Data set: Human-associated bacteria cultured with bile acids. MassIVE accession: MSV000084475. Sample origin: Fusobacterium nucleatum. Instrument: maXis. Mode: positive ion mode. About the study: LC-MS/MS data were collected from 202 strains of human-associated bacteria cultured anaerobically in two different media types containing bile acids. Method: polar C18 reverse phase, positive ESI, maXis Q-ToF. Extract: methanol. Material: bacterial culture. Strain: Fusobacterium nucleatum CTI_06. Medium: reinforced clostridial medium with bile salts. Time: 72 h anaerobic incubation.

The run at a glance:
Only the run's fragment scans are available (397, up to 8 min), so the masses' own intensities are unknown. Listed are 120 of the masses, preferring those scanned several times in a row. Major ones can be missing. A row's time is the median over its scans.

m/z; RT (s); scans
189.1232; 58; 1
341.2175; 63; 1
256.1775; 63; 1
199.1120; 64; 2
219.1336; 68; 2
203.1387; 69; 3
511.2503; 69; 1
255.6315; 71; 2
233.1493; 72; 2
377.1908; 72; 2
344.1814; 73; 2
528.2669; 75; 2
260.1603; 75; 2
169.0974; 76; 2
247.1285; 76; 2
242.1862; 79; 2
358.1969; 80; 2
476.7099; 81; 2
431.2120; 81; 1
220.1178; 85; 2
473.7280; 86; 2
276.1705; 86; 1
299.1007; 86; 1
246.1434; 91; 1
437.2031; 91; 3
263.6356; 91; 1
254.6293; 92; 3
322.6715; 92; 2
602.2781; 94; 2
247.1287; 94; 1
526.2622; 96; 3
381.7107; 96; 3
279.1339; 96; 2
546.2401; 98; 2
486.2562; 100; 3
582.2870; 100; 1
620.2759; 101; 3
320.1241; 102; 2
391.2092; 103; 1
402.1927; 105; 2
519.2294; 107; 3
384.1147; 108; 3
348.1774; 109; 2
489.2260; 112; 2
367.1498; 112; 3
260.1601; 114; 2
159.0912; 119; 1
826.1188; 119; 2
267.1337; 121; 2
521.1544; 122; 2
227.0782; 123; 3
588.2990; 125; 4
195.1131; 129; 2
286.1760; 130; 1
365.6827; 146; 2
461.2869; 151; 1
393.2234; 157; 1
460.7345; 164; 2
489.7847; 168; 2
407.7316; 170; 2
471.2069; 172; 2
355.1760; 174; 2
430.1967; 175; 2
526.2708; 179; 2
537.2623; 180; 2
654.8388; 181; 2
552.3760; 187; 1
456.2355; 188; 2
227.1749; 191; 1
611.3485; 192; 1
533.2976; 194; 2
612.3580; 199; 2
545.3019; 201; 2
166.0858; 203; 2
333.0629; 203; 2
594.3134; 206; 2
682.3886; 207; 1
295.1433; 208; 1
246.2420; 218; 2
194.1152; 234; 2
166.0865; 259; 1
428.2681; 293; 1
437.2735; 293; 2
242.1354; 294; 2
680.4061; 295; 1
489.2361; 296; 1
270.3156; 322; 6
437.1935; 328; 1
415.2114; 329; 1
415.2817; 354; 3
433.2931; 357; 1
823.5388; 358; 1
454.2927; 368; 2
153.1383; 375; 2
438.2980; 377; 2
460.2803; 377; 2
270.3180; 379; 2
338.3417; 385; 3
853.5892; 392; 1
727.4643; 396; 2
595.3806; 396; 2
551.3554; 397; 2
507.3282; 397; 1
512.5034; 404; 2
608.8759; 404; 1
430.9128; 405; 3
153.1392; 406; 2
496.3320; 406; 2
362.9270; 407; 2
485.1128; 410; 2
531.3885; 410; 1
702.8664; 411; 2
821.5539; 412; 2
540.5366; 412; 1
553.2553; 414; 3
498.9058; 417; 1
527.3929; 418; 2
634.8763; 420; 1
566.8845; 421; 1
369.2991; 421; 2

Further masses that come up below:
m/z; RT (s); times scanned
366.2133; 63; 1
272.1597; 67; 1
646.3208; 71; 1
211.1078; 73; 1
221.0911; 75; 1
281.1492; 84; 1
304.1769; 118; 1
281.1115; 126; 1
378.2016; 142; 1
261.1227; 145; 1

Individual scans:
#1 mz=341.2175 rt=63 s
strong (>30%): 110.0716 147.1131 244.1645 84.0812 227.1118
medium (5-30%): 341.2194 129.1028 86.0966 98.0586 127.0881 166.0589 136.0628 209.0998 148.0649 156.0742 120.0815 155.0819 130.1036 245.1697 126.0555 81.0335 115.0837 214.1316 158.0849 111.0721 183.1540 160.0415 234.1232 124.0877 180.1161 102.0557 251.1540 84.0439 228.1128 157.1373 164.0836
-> Tentatively prolylprolyllysine, NCCCCC(NC(=O)C1CCCN1C(=O)C1CCCN1)C(=O)O or a related isomer (C16H28N4O4, [M+H]+). A better scan would help confirm this. (p = 0.69).
Structure candidates for C16H28N4O4 [M+H]+, most likely first:
prolylprolyllysine, NCCCCC(NC(=O)C1CCCN1C(=O)C1CCCN1)C(=O)O (0.32)
not listed (0.68)
Assigned peaks:
341.2194: precursor
244.1645: C11H22N3O3+ (C5H7NO lost)
155.0819: C7H11N2O2+
147.1131: C6H15N2O2+
136.0628: C7H8N2O+•
129.1028: C6H13N2O+
126.0555: C6H8NO2+
124.0877: C6H10N3+
120.0815: C8H10N+
110.0716: C5H8N3+
102.0557: C4H8NO2+
86.0966: C5H12N+
84.0812: C5H10N+
84.0439: C4H6NO+
81.0335: C5H5O+

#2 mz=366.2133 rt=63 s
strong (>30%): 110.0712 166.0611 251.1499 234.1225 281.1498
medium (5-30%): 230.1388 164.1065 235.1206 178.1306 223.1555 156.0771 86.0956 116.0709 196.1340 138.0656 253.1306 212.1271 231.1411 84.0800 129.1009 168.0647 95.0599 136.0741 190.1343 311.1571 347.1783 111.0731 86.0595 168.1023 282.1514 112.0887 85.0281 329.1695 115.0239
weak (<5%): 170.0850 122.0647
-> Tentatively CCC(C)C(N)C(=O)NC(Cc1cnc[nH]1)C(=O)N1CCCC1C(=O)O or a related isomer (C17H27N5O4, [M+H]+). (p = 0.52).
Assigned peaks:
281.1498: C14H21N2O4+ (C3H7N3 lost)
251.1499: C12H19N4O2+
235.1206: C13H17NO3+•
234.1225: C12H16N3O2+
223.1555: C11H19N4O+
196.1340: C11H18NO2+
190.1343: C11H16N3+
178.1306: C5H16N5O2+
168.1023: C9H14NO2+
166.0611: C7H8N3O2+
164.1065: C10H14NO+
156.0771: C6H10N3O2+
138.0656: C6H8N3O+
116.0709: C5H10NO2+
110.0712: C5H8N3+
95.0599: C5H7N2+
86.0956: C5H12N+
86.0595: C4H8NO+
85.0281: C4H5O2+
84.0800: C5H10N+

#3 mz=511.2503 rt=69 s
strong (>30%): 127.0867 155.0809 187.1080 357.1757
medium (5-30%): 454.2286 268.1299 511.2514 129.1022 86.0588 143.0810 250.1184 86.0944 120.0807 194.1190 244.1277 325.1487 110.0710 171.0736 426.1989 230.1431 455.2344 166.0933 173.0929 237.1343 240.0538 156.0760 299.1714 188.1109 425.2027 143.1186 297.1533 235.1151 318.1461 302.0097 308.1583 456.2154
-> Tentatively CC(NC(=O)C1CCCN1C(=O)CNC(=O)C1CC(O)CN1C(=O)C1CCCN1C(=O)CN)C(=O)O or a related isomer (C22H34N6O8, [M+H]+). (p = 0.51). Class: Polypeptides.
Structure candidates for C22H34N6O8 [M+H]+, most likely first:
CC(NC(=O)C1CCCN1C(=O)CNC(=O)C1CC(O)CN1C(=O)C1CCCN1C(=O)CN)C(=O)O (0.35)
not listed (0.65)
Assigned peaks:
511.2514: precursor
454.2286: C20H32N5O7+ (C2H3NO lost)
426.1989: C18H28N5O7+ (C4H7NO lost)
425.2027: C19H29N4O7+ (C3H6N2O lost)
357.1757: C15H25N4O6+
268.1299: C12H18N3O4+
250.1184: C12H16N3O3+
235.1151: C6H15N6O4+
187.1080: C8H15N2O3+
173.0929: C7H13N2O3+
156.0760: C6H10N3O2+
155.0809: C7H11N2O2+
143.1186: C7H15N2O+
143.0810: C6H11N2O2+
129.1022: C6H13N2O+
127.0867: C6H11N2O+
120.0807: C8H10N+
110.0710: C5H8N3+

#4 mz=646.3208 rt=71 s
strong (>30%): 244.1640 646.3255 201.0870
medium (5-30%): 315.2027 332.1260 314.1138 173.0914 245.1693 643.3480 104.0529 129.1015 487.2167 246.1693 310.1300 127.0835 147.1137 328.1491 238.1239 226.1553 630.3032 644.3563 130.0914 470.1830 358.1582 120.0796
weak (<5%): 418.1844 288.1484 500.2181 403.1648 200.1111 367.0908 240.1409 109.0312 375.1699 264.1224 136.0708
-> Tentatively CSCCC(NC(=O)C(C)NC(=O)C(N)CCC(=O)O)C(=O)NC(C)C(=O)N1CCCC1C(=O)NC(CCCCN)C(=O)O or a related isomer (C27H47N7O9S, [M+H]+). (p = 0.67). Class: Polypeptides.
Assigned peaks:
646.3255: precursor
500.2181: C21H34N5O7S+
403.1648: C16H27N4O6S+
367.0908: C11H19N4O8S+
358.1582: C10H24N5O9+
315.2027: C14H27N4O4+
238.1239: C16H16NO+
226.1553: C11H20N3O2+
201.0870: C8H13N2O4+
173.0914: C7H13N2O3+
147.1137: C6H15N2O2+
129.1015: C6H13N2O+
104.0529: C4H10NS+

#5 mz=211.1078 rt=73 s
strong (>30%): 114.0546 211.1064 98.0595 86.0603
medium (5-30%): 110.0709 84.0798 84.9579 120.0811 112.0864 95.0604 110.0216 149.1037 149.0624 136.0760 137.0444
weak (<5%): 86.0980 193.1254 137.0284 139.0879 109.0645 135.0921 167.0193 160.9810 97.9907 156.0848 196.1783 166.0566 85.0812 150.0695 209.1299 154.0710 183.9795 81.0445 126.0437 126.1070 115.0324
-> Tentatively Cyclic-Pro-hyp, O=C1C2CC(O)CN2C(=O)C2CCCN12 or a related isomer (C10H14N2O3, [M+H]+). (p = 0.61). Class: Carboxylic acids and derivatives.
Assigned peaks:
211.1064: precursor
136.0760: C8H10NO+ (C2H5NO2 lost)
120.0811: C8H10N+ (C2H5NO3 lost)
114.0546: C5H8NO2+ (C5H7NO lost)
98.0595: C5H8NO+
95.0604: C5H7N2+
86.0603: C4H8NO+
84.0798: C5H10N+

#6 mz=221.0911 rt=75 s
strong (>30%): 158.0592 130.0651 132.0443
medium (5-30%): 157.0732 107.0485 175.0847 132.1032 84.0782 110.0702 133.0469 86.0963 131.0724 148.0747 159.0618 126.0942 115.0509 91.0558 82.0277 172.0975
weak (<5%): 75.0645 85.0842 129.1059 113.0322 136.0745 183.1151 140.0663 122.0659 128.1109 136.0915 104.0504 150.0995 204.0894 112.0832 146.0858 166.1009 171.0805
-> [M+H]+ of C11H12N2O3; best candidate, uncertain: Oxindolylalanine, NC(CC1C(=O)Nc2ccccc21)C(=O)O. (p = 0.54).
Structure candidates for C11H12N2O3 [M+H]+, most likely first:
Oxindolylalanine, NC(CC1C(=O)Nc2ccccc21)C(=O)O (0.54)
not listed (0.46)
Assigned peaks:
158.0592: C10H8NO+ (CH5NO2 lost)
148.0747: C9H10NO+ (C2H3NO2 lost)
132.0443: C8H6NO+ (C3H7NO2 lost)
130.0651: C9H8N+ (C2H5NO3 lost)
115.0509: C4H7N2O2+
107.0485: C7H7O+
104.0504: C7H6N+

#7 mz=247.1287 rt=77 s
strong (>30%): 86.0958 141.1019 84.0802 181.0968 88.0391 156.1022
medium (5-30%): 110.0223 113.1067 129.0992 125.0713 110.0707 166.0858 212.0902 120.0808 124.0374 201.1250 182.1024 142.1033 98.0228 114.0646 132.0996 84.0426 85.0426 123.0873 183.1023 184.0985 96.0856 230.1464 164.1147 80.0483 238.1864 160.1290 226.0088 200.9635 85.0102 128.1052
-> [M+H]+ of C10H18N2O5; probably aspartylleucine, CC(C)CC(NC(=O)C(N)CC(=O)O)C(=O)O or a near isomer. (p = 0.78). Class: Carboxylic acids and derivatives.
Structure candidates for C10H18N2O5 [M+H]+, most likely first:
aspartylleucine, CC(C)CC(NC(=O)C(N)CC(=O)O)C(=O)O (0.36)
Asp-Ile, CCC(C)C(NC(=O)C(N)CC(=O)O)C(=O)O (0.04)
not listed (0.60)
Assigned peaks:
181.0968: C9H13N2O2+
166.0858: C9H12NO2+
156.1022: C8H14NO2+ (C2H5NO3 lost)
141.1019: C7H13N2O+
125.0713: C6H9N2O+
120.0808: C8H10N+
113.1067: C6H13N2+
98.0228: C4H4NO2+
88.0391: C3H6NO2+
86.0958: C5H12N+
84.0802: C5H10N+

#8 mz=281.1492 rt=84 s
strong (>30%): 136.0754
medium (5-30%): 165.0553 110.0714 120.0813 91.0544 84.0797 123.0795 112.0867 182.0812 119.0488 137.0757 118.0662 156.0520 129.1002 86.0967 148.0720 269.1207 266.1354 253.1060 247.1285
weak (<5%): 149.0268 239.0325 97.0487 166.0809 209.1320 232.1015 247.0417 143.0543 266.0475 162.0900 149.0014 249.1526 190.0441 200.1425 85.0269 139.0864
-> Tentatively Val-Tyr, CC(C)C(N)C(=O)NC(Cc1ccc(O)cc1)C(=O)O or a related isomer (C14H20N2O4, [M+H]+). (p = 0.58).
Structure candidates for C14H20N2O4 [M+H]+, most likely first:
Val-Tyr, CC(C)C(N)C(=O)NC(Cc1ccc(O)cc1)C(=O)O (0.05)
CCCC(N)C(=O)NC(Cc1ccc(O)cc1)C(=O)O (0.05)
2-(4-aminopentanoylamino)-3-(4-hydroxyphenyl)propanoic acid, CC(N)CCC(=O)NC(Cc1ccc(O)cc1)C(=O)O (0.03)
CC(N)C(C)C(=O)NC(Cc1ccc(O)cc1)C(=O)O (0.03)
CCCC(NC(=O)C(N)Cc1ccc(O)cc1)C(=O)O (in silico) (0.03)
not listed (0.81)
Assigned peaks:
182.0812: C9H12NO3+ (C5H9NO lost)
165.0553: C9H9O3+
139.0864: C7H11N2O+
136.0754: C8H10NO+
123.0795: C8H11O+
120.0813: C8H10N+
119.0488: C8H7O+
91.0544: C7H7+
86.0967: C5H12N+

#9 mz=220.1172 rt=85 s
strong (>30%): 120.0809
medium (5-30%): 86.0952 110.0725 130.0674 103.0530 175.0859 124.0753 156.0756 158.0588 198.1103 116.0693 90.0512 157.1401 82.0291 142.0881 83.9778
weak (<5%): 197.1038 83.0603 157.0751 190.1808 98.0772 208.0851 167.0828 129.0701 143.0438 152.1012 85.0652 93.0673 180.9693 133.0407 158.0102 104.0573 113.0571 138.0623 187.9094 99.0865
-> [M+H]+ of C9H17NO5, probably pantothenic acid, CC(C)(CO)C(O)C(=O)NCCC(=O)O. A better scan would help confirm this. (p = 0.83).
Structure candidates for C9H17NO5 [M+H]+, most likely first:
pantothenic acid, CC(C)(CO)C(O)C(=O)NCCC(=O)O (0.83)
not listed (0.17)
Assigned peaks:
124.0753: C7H10NO+
120.0809: C8H10N+
85.0652: C5H9O+
82.0291: C4H4NO+

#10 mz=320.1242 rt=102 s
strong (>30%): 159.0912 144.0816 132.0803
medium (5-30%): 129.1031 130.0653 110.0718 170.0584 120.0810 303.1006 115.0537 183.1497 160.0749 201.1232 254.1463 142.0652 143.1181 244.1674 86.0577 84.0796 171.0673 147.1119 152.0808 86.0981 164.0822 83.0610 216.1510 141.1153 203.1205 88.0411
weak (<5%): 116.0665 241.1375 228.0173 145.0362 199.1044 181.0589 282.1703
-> [M+H]+ of C15H17N3O5; probably Tryptophyl-Aspartate, NC(Cc1c[nH]c2ccccc12)C(=O)NC(CC(=O)O)C(=O)O or a near isomer. (p = 0.71). Class: Carboxylic acids and derivatives.
Assigned peaks:
164.0822: C8H10N3O+
160.0749: C10H10NO+
159.0912: C10H11N2+
152.0808: C7H10N3O+
144.0816: C10H10N+
142.0652: C10H8N+
132.0803: C9H10N+
130.0653: C9H8N+
129.1031: C6H13N2O+
120.0810: C8H10N+
115.0537: C9H7+
110.0718: C5H8N3+
83.0610: C4H7N2+

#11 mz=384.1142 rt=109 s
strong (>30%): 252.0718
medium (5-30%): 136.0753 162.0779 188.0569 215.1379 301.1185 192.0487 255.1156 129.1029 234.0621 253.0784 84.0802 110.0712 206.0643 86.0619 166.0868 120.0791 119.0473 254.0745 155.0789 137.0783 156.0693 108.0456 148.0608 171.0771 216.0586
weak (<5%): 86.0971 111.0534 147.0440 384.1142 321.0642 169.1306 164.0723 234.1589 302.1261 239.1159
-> [M+H]+ of C14H17N5O8, probably S-N6-succinyladenosine, O=C(O)CC(Nc1ncnc2c1ncn2C1OC(CO)C(O)C1O)C(=O)O. (p = 0.87).
Structure candidates for C14H17N5O8 [M+H]+, most likely first:
S-N6-succinyladenosine, O=C(O)CC(Nc1ncnc2c1ncn2C1OC(CO)C(O)C1O)C(=O)O (0.87)
not listed (0.13)
Assigned peaks:
384.1142: precursor
253.0784: C6H13N4O7+
188.0569: C8H6N5O+
171.0771: C7H11N2O3+
166.0868: C9H12NO2+
162.0779: C7H8N5+
147.0440: C9H7O2+
136.0753: C8H10NO+
129.1029: C6H13N2O+
110.0712: C5H8N3+
86.0971: C5H12N+
84.0802: C5H10N+

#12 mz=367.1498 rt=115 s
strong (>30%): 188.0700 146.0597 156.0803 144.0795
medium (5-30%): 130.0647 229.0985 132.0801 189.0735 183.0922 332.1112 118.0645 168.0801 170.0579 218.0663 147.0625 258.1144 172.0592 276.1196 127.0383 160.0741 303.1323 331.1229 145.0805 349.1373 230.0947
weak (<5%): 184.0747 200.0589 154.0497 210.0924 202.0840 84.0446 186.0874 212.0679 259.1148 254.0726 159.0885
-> C17H22N2O7, [M+H]+: 1-beta-D-Glucopyranosyl-L-tryptophan or an isomer (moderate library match). NC(Cc1cn(C2OC(CO)C(O)C(O)C2O)c2ccccc12)C(=O)O.
Assigned peaks:
332.1112: C17H18NO6+ (H2O + NH3 lost)
303.1323: C16H19N2O4+ (CH2O2 + H2O lost)
229.0985: C13H13N2O2+
218.0663: C8H12NO6+
210.0924: C14H12NO+
188.0700: C11H10NO2+
184.0747: C12H10NO+
183.0922: C12H11N2+
170.0579: C8H10O4+•
168.0801: C12H10N+
156.0803: C11H10N+
154.0497: C7H8NO3+
146.0597: C9H8NO+
132.0801: C9H10N+
130.0647: C9H8N+
118.0645: C8H8N+

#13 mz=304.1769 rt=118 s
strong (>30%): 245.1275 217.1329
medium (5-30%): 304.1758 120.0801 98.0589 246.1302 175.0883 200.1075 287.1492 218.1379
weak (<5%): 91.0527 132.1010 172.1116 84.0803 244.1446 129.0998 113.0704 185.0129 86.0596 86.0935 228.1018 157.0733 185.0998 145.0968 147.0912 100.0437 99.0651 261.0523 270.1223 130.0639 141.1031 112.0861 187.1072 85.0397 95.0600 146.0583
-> [M+H]+ of C15H21N5O2; probably N=C(N)NCCCC1NC(=O)C(Cc2ccccc2)NC1=O or a near isomer. (p = 0.74). Class: Carboxylic acids and derivatives.
Assigned peaks:
304.1758: precursor
287.1492: C15H19N4O2+ (NH3 lost)
245.1275: C14H17N2O2+ (CH5N3 lost)
217.1329: C13H17N2O+ (C2H5N3O lost)
200.1075: C13H14NO+
172.1116: C12H14N+
132.1010: C6H14NO2+
120.0801: C8H10N+
84.0803: C5H10N+

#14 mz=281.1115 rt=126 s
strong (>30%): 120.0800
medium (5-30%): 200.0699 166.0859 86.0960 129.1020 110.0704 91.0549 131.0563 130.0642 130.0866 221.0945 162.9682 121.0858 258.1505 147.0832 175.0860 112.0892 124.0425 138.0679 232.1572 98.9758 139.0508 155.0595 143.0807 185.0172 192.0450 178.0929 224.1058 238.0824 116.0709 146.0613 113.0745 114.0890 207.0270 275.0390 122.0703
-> [M+H]+ of C13H16N2O5; probably Asp-Phe, NC(CC(=O)O)C(=O)NC(Cc1ccccc1)C(=O)O or a near isomer. (p = 0.73). Class: Carboxylic acids and derivatives. A better scan would help confirm this.
Assigned peaks:
200.0699: C12H10NO2+
175.0860: C10H11N2O+
166.0859: C9H12NO2+
155.0595: C10H7N2+
143.0807: C6H11N2O2+
139.0508: C6H7N2O2+
130.0866: C6H12NO2+
130.0642: C9H8N+
129.1020: C6H13N2O+
120.0800: C8H10N+
116.0709: C5H10NO2+
91.0549: C7H7+
86.0960: C5H12N+

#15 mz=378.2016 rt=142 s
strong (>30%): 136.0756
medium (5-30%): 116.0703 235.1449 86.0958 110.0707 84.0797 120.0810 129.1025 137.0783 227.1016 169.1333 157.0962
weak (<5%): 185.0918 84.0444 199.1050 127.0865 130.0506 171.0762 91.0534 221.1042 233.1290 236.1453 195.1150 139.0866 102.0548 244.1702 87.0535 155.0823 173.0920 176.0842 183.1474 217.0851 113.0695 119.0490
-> [M+H]+ of C19H27N3O5; probably Tyr-Val-Pro, CC(C)C(NC(=O)C(N)Cc1ccc(O)cc1)C(=O)N1CCCC1C(=O)O or a near isomer. (p = 0.72).
Assigned peaks:
235.1449: C13H19N2O2+
227.1016: C10H15N2O4+
185.0918: C8H13N2O3+
169.1333: C9H17N2O+
157.0962: C7H13N2O2+
136.0756: C8H10NO+
129.1025: C6H13N2O+
120.0810: C8H10N+
116.0703: C5H10NO2+
110.0707: C5H8N3+
86.0958: C5H12N+
84.0444: C4H6NO+

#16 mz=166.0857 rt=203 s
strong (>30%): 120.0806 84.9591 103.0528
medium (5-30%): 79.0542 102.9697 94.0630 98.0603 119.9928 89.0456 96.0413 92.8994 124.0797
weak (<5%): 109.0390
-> [M+H]+ of C9H11NO2, probably Phenylalanine, NC(Cc1ccccc1)C(=O)O. A better scan would help confirm this. (p = 0.78).
Structure candidates for C9H11NO2 [M+H]+, most likely first:
Phenylalanine, NC(Cc1ccccc1)C(=O)O (0.78)
not listed (0.22)
Assigned peaks:
120.0806: C8H10N+ phenylalanine immonium
98.0603: C5H8NO+ (C4H4O lost)
79.0542: C6H7+ (piece *c1ccccc1)

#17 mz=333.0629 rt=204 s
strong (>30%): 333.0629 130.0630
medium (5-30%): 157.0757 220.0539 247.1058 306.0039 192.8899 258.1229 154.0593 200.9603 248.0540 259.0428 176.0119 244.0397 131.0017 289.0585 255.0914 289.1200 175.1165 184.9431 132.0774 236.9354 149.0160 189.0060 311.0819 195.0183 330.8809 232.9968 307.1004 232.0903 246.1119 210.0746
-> [M+Na]+ of C12H14N4O4S; probably Sulfadimethoxine, COc1cc(NS(=O)(=O)c2ccc(N)cc2)nc(OC)n1 or a near isomer. This ion alone may not settle the call. (p = 0.76).
Assigned peaks:
333.0629: precursor
259.0428: C9H8N4NaO4+ (C3H6S lost)
248.0540: C10H8N4O4+•
220.0539: C10H10N3OS+
176.0119: C4H6N3O3S+
157.0757: C10H9N2+
154.0593: C4H9N3NaO2+
149.0160: C7H5N2S+
130.0630: C7H9NNa+

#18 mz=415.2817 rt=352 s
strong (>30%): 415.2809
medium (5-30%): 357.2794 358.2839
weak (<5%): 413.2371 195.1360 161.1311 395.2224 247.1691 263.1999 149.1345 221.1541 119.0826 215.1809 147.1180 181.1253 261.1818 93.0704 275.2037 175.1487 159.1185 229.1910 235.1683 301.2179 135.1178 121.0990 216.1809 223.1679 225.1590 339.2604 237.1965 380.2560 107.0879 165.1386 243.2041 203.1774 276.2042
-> ChenoDeoxyCholic acid, CC(CCC(=O)O)C1CCC2C3C(O)CC4CC(O)CCC4(C)C3CCC12C or a close isomer (C24H40O4, [M+Na]+). (p = 0.90). Class: Steroids and steroid derivatives.
Assigned peaks:
415.2809: precursor
357.2794: C24H37O2+
301.2179: C20H29O2+
263.1999: C17H27O2+
261.1818: C15H26NaO2+
247.1691: C16H23O2+
235.1683: C15H23O2+
221.1541: C14H21O2+
195.1360: C10H20NaO2+
175.1487: C13H19+
93.0704: C7H9+

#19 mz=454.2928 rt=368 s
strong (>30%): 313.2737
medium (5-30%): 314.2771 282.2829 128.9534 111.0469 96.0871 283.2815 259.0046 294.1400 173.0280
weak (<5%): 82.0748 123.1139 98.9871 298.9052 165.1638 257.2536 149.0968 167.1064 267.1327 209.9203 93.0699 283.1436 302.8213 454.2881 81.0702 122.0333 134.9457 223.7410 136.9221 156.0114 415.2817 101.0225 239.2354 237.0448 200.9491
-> Level 3: LPE 16:0 | C21H44NO7P | [M+H]+.
Assigned peaks:
454.2881: precursor
313.2737: C19H37O3+
165.1638: C12H21+

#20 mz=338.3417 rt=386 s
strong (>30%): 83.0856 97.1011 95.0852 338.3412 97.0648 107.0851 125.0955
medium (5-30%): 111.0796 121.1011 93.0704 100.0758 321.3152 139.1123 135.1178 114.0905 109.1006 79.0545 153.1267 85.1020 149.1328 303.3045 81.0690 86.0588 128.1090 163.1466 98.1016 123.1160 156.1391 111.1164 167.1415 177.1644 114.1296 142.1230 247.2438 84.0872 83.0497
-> Level 3: C22H43NO | [M+H]+ | FA 22:1 amide or isomer. (fatty acid amide).
Assigned peaks:
338.3412: precursor
321.3152: C22H41O+ (NH3 lost)
303.3045: C22H39+ (H2O + NH3 lost)
177.1644: C13H21+
156.1391: C9H18NO+
153.1267: C10H17O+
149.1328: C11H17+
142.1230: C8H16NO+
139.1123: C9H15O+
125.0955: C8H13O+
123.1160: C9H15+
121.1011: C9H13+
114.0905: C6H12NO+
111.1164: C8H15+
111.0796: C7H11O+
109.1006: C8H13+
107.0851: C8H11+
100.0758: C5H10NO+
97.1011: C7H13+
97.0648: C6H9O+
95.0852: C7H11+
93.0704: C7H9+
85.1020: C6H13+
83.0856: C6H11+
81.0690: C6H9+

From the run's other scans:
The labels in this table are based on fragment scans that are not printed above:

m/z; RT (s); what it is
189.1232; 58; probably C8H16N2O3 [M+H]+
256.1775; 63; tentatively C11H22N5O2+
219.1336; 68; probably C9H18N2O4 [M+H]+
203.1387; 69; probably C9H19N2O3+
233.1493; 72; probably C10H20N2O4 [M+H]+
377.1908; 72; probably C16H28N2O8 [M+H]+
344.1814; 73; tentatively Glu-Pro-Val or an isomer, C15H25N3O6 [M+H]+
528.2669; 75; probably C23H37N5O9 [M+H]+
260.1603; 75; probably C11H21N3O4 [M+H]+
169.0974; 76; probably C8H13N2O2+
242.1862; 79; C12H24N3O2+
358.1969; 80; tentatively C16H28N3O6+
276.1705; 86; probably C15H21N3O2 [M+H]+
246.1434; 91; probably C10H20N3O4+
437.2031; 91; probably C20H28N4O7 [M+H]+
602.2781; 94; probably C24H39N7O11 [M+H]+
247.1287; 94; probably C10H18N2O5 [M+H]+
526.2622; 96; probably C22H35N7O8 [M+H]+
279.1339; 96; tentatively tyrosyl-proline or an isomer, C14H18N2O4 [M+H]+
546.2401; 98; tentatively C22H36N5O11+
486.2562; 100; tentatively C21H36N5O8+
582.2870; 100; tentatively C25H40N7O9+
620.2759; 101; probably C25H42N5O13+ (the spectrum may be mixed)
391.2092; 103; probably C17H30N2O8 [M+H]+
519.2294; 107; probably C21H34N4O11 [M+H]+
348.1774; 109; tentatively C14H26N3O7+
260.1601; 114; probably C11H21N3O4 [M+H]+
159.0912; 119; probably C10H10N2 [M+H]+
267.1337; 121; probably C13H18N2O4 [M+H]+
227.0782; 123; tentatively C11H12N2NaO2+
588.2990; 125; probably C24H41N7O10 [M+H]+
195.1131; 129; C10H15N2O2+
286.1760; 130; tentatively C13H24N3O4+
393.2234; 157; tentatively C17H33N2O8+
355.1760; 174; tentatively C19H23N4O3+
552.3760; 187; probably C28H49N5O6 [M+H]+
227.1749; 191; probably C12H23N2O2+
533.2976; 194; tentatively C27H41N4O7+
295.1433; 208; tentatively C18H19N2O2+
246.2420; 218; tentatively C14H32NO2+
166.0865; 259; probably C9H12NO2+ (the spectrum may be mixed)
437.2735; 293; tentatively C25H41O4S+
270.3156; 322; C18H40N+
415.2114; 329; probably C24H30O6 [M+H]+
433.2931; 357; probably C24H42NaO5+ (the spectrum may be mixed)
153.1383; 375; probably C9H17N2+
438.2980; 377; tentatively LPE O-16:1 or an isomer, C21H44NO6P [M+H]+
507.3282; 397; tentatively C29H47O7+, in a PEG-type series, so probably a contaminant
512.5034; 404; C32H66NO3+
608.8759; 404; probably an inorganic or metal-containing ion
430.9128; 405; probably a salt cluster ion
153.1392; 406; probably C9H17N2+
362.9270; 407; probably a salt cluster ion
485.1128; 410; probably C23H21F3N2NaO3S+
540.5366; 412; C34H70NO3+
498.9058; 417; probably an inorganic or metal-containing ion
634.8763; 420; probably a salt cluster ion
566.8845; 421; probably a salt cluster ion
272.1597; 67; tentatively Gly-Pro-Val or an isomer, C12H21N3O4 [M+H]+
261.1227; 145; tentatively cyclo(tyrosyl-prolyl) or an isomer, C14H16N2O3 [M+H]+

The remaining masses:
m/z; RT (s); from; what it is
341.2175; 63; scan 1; tentatively prolylprolyllysine or an isomer, C16H28N4O4 [M+H]+
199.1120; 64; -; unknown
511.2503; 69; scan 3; tentatively CC(NC(=O)C1CCCN1C(=O)CNC(=O)C1CC(O)CN1C(=O)C1CCCN1C(=O)CN)C(=O)O or an isomer, C22H34N6O8 [M+H]+
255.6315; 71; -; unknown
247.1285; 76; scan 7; likely aspartylleucine or an isomer, C10H18N2O5 [M+H]+
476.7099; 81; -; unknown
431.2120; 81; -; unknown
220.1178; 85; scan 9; likely pantothenic acid, C9H17NO5 [M+H]+
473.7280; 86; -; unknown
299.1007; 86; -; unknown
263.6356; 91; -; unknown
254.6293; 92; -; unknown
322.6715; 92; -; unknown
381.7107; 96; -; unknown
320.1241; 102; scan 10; likely Tryptophyl-Aspartate or an isomer, C15H17N3O5 [M+H]+
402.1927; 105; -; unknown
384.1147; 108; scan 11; likely S-N6-succinyladenosine, C14H17N5O8 [M+H]+
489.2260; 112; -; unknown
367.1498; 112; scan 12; tentatively 1-beta-D-Glucopyranosyl-L-tryptophan or an isomer, C17H22N2O7 [M+H]+
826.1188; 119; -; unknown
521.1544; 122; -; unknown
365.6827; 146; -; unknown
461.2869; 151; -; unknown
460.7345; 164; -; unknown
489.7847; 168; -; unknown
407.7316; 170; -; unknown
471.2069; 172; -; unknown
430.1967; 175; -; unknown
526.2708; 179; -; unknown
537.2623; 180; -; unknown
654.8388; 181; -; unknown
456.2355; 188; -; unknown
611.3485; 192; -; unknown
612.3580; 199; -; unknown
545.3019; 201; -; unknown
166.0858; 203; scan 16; likely Phenylalanine, C9H11NO2 [M+H]+
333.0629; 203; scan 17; likely Sulfadimethoxine or an isomer, C12H14N4O4S [M+Na]+, often an added standard
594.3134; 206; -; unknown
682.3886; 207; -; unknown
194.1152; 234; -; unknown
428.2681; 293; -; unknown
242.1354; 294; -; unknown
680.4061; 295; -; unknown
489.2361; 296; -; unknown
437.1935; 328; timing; probably [M+Na]+ of the molecule that gives 415.2114 (C24H30O6)
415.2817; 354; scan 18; ChenoDeoxyCholic acid or an isomer, C24H40O4 [M+Na]+
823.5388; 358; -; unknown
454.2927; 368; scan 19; LPE 16:0, C21H44NO7P [M+H]+
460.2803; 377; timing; probably [M+Na]+ of the molecule that gives 438.2980 (tentatively LPE O-16:1 or an isomer)
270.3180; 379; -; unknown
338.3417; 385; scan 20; tentatively FA 22:1 amide or an isomer, C22H43NO [M+H]+, usually a lab contaminant
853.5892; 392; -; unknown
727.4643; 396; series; likely an ethoxylated polymer, one of a series 44.026 Da apart in neutral mass
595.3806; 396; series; likely an ethoxylated polymer, one of a series 44.026 Da apart in neutral mass
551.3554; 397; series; likely an ethoxylated polymer, one of a series 44.026 Da apart in neutral mass
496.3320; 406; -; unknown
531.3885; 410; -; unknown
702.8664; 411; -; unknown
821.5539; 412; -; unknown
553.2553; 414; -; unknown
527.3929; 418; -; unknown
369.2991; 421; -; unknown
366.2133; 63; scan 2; tentatively CCC(C)C(N)C(=O)NC(Cc1cnc[nH]1)C(=O)N1CCCC1C(=O)O or an isomer, C17H27N5O4 [M+H]+
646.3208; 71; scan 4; tentatively CSCCC(NC(=O)C(C)NC(=O)C(N)CCC(=O)O)C(=O)NC(C)C(=O)N1CCCC1C(=O)NC(CCCCN)C(=O)O or an isomer, C27H47N7O9S [M+H]+
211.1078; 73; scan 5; tentatively Cyclic-Pro-hyp or an isomer, C10H14N2O3 [M+H]+
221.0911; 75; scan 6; tentatively Oxindolylalanine, C11H12N2O3 [M+H]+
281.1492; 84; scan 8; tentatively Val-Tyr or an isomer, C14H20N2O4 [M+H]+
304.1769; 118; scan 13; likely N=C(N)NCCCC1NC(=O)C(Cc2ccccc2)NC1=O or an isomer, C15H21N5O2 [M+H]+
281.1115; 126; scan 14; likely Asp-Phe or an isomer, C13H16N2O5 [M+H]+
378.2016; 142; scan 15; likely Tyr-Val-Pro or an isomer, C19H27N3O5 [M+H]+

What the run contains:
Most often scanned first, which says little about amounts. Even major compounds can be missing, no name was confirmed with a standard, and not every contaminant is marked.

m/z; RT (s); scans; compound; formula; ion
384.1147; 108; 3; likely S-N6-succinyladenosine; C14H17N5O8; [M+H]+
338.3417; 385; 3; tentatively FA 22:1 amide or an isomer, usually a lab contaminant; C22H43NO; [M+H]+
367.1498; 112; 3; tentatively 1-beta-D-Glucopyranosyl-L-tryptophan or an isomer; C17H22N2O7; [M+H]+
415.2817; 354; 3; ChenoDeoxyCholic acid or an isomer; C24H40O4; [M+Na]+
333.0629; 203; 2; likely Sulfadimethoxine or an isomer, often an added standard; C12H14N4O4S; [M+Na]+
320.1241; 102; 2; likely Tryptophyl-Aspartate or an isomer; C15H17N3O5; [M+H]+
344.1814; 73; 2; tentatively Glu-Pro-Val or an isomer; C15H25N3O6; [M+H]+
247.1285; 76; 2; likely aspartylleucine or an isomer; C10H18N2O5; [M+H]+
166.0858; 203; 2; likely Phenylalanine; C9H11NO2; [M+H]+
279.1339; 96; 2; tentatively tyrosyl-proline or an isomer; C14H18N2O4; [M+H]+
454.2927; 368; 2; LPE 16:0; C21H44NO7P; [M+H]+
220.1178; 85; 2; likely pantothenic acid; C9H17NO5; [M+H]+
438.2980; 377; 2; tentatively LPE O-16:1 or an isomer; C21H44NO6P; [M+H]+
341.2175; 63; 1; tentatively prolylprolyllysine or an isomer; C16H28N4O4; [M+H]+
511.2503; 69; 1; tentatively CC(NC(=O)C1CCCN1C(=O)CNC(=O)C1CC(O)CN1C(=O)C1CCCN1C(=O)CN)C(=O)O or an isomer; C22H34N6O8; [M+H]+
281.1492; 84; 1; tentatively Val-Tyr or an isomer; C14H20N2O4; [M+H]+
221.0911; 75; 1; tentatively Oxindolylalanine; C11H12N2O3; [M+H]+
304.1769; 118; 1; likely N=C(N)NCCCC1NC(=O)C(Cc2ccccc2)NC1=O or an isomer; C15H21N5O2; [M+H]+
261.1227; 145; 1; tentatively cyclo(tyrosyl-prolyl) or an isomer; C14H16N2O3; [M+H]+
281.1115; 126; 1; likely Asp-Phe or an isomer; C13H16N2O5; [M+H]+
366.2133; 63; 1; tentatively CCC(C)C(N)C(=O)NC(Cc1cnc[nH]1)C(=O)N1CCCC1C(=O)O or an isomer; C17H27N5O4; [M+H]+
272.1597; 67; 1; tentatively Gly-Pro-Val or an isomer; C12H21N3O4; [M+H]+
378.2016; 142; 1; likely Tyr-Val-Pro or an isomer; C19H27N3O5; [M+H]+
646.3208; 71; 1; tentatively CSCCC(NC(=O)C(C)NC(=O)C(N)CCC(=O)O)C(=O)NC(C)C(=O)N1CCCC1C(=O)NC(CCCCN)C(=O)O or an isomer; C27H47N7O9S; [M+H]+
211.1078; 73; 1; tentatively Cyclic-Pro-hyp or an isomer; C10H14N2O3; [M+H]+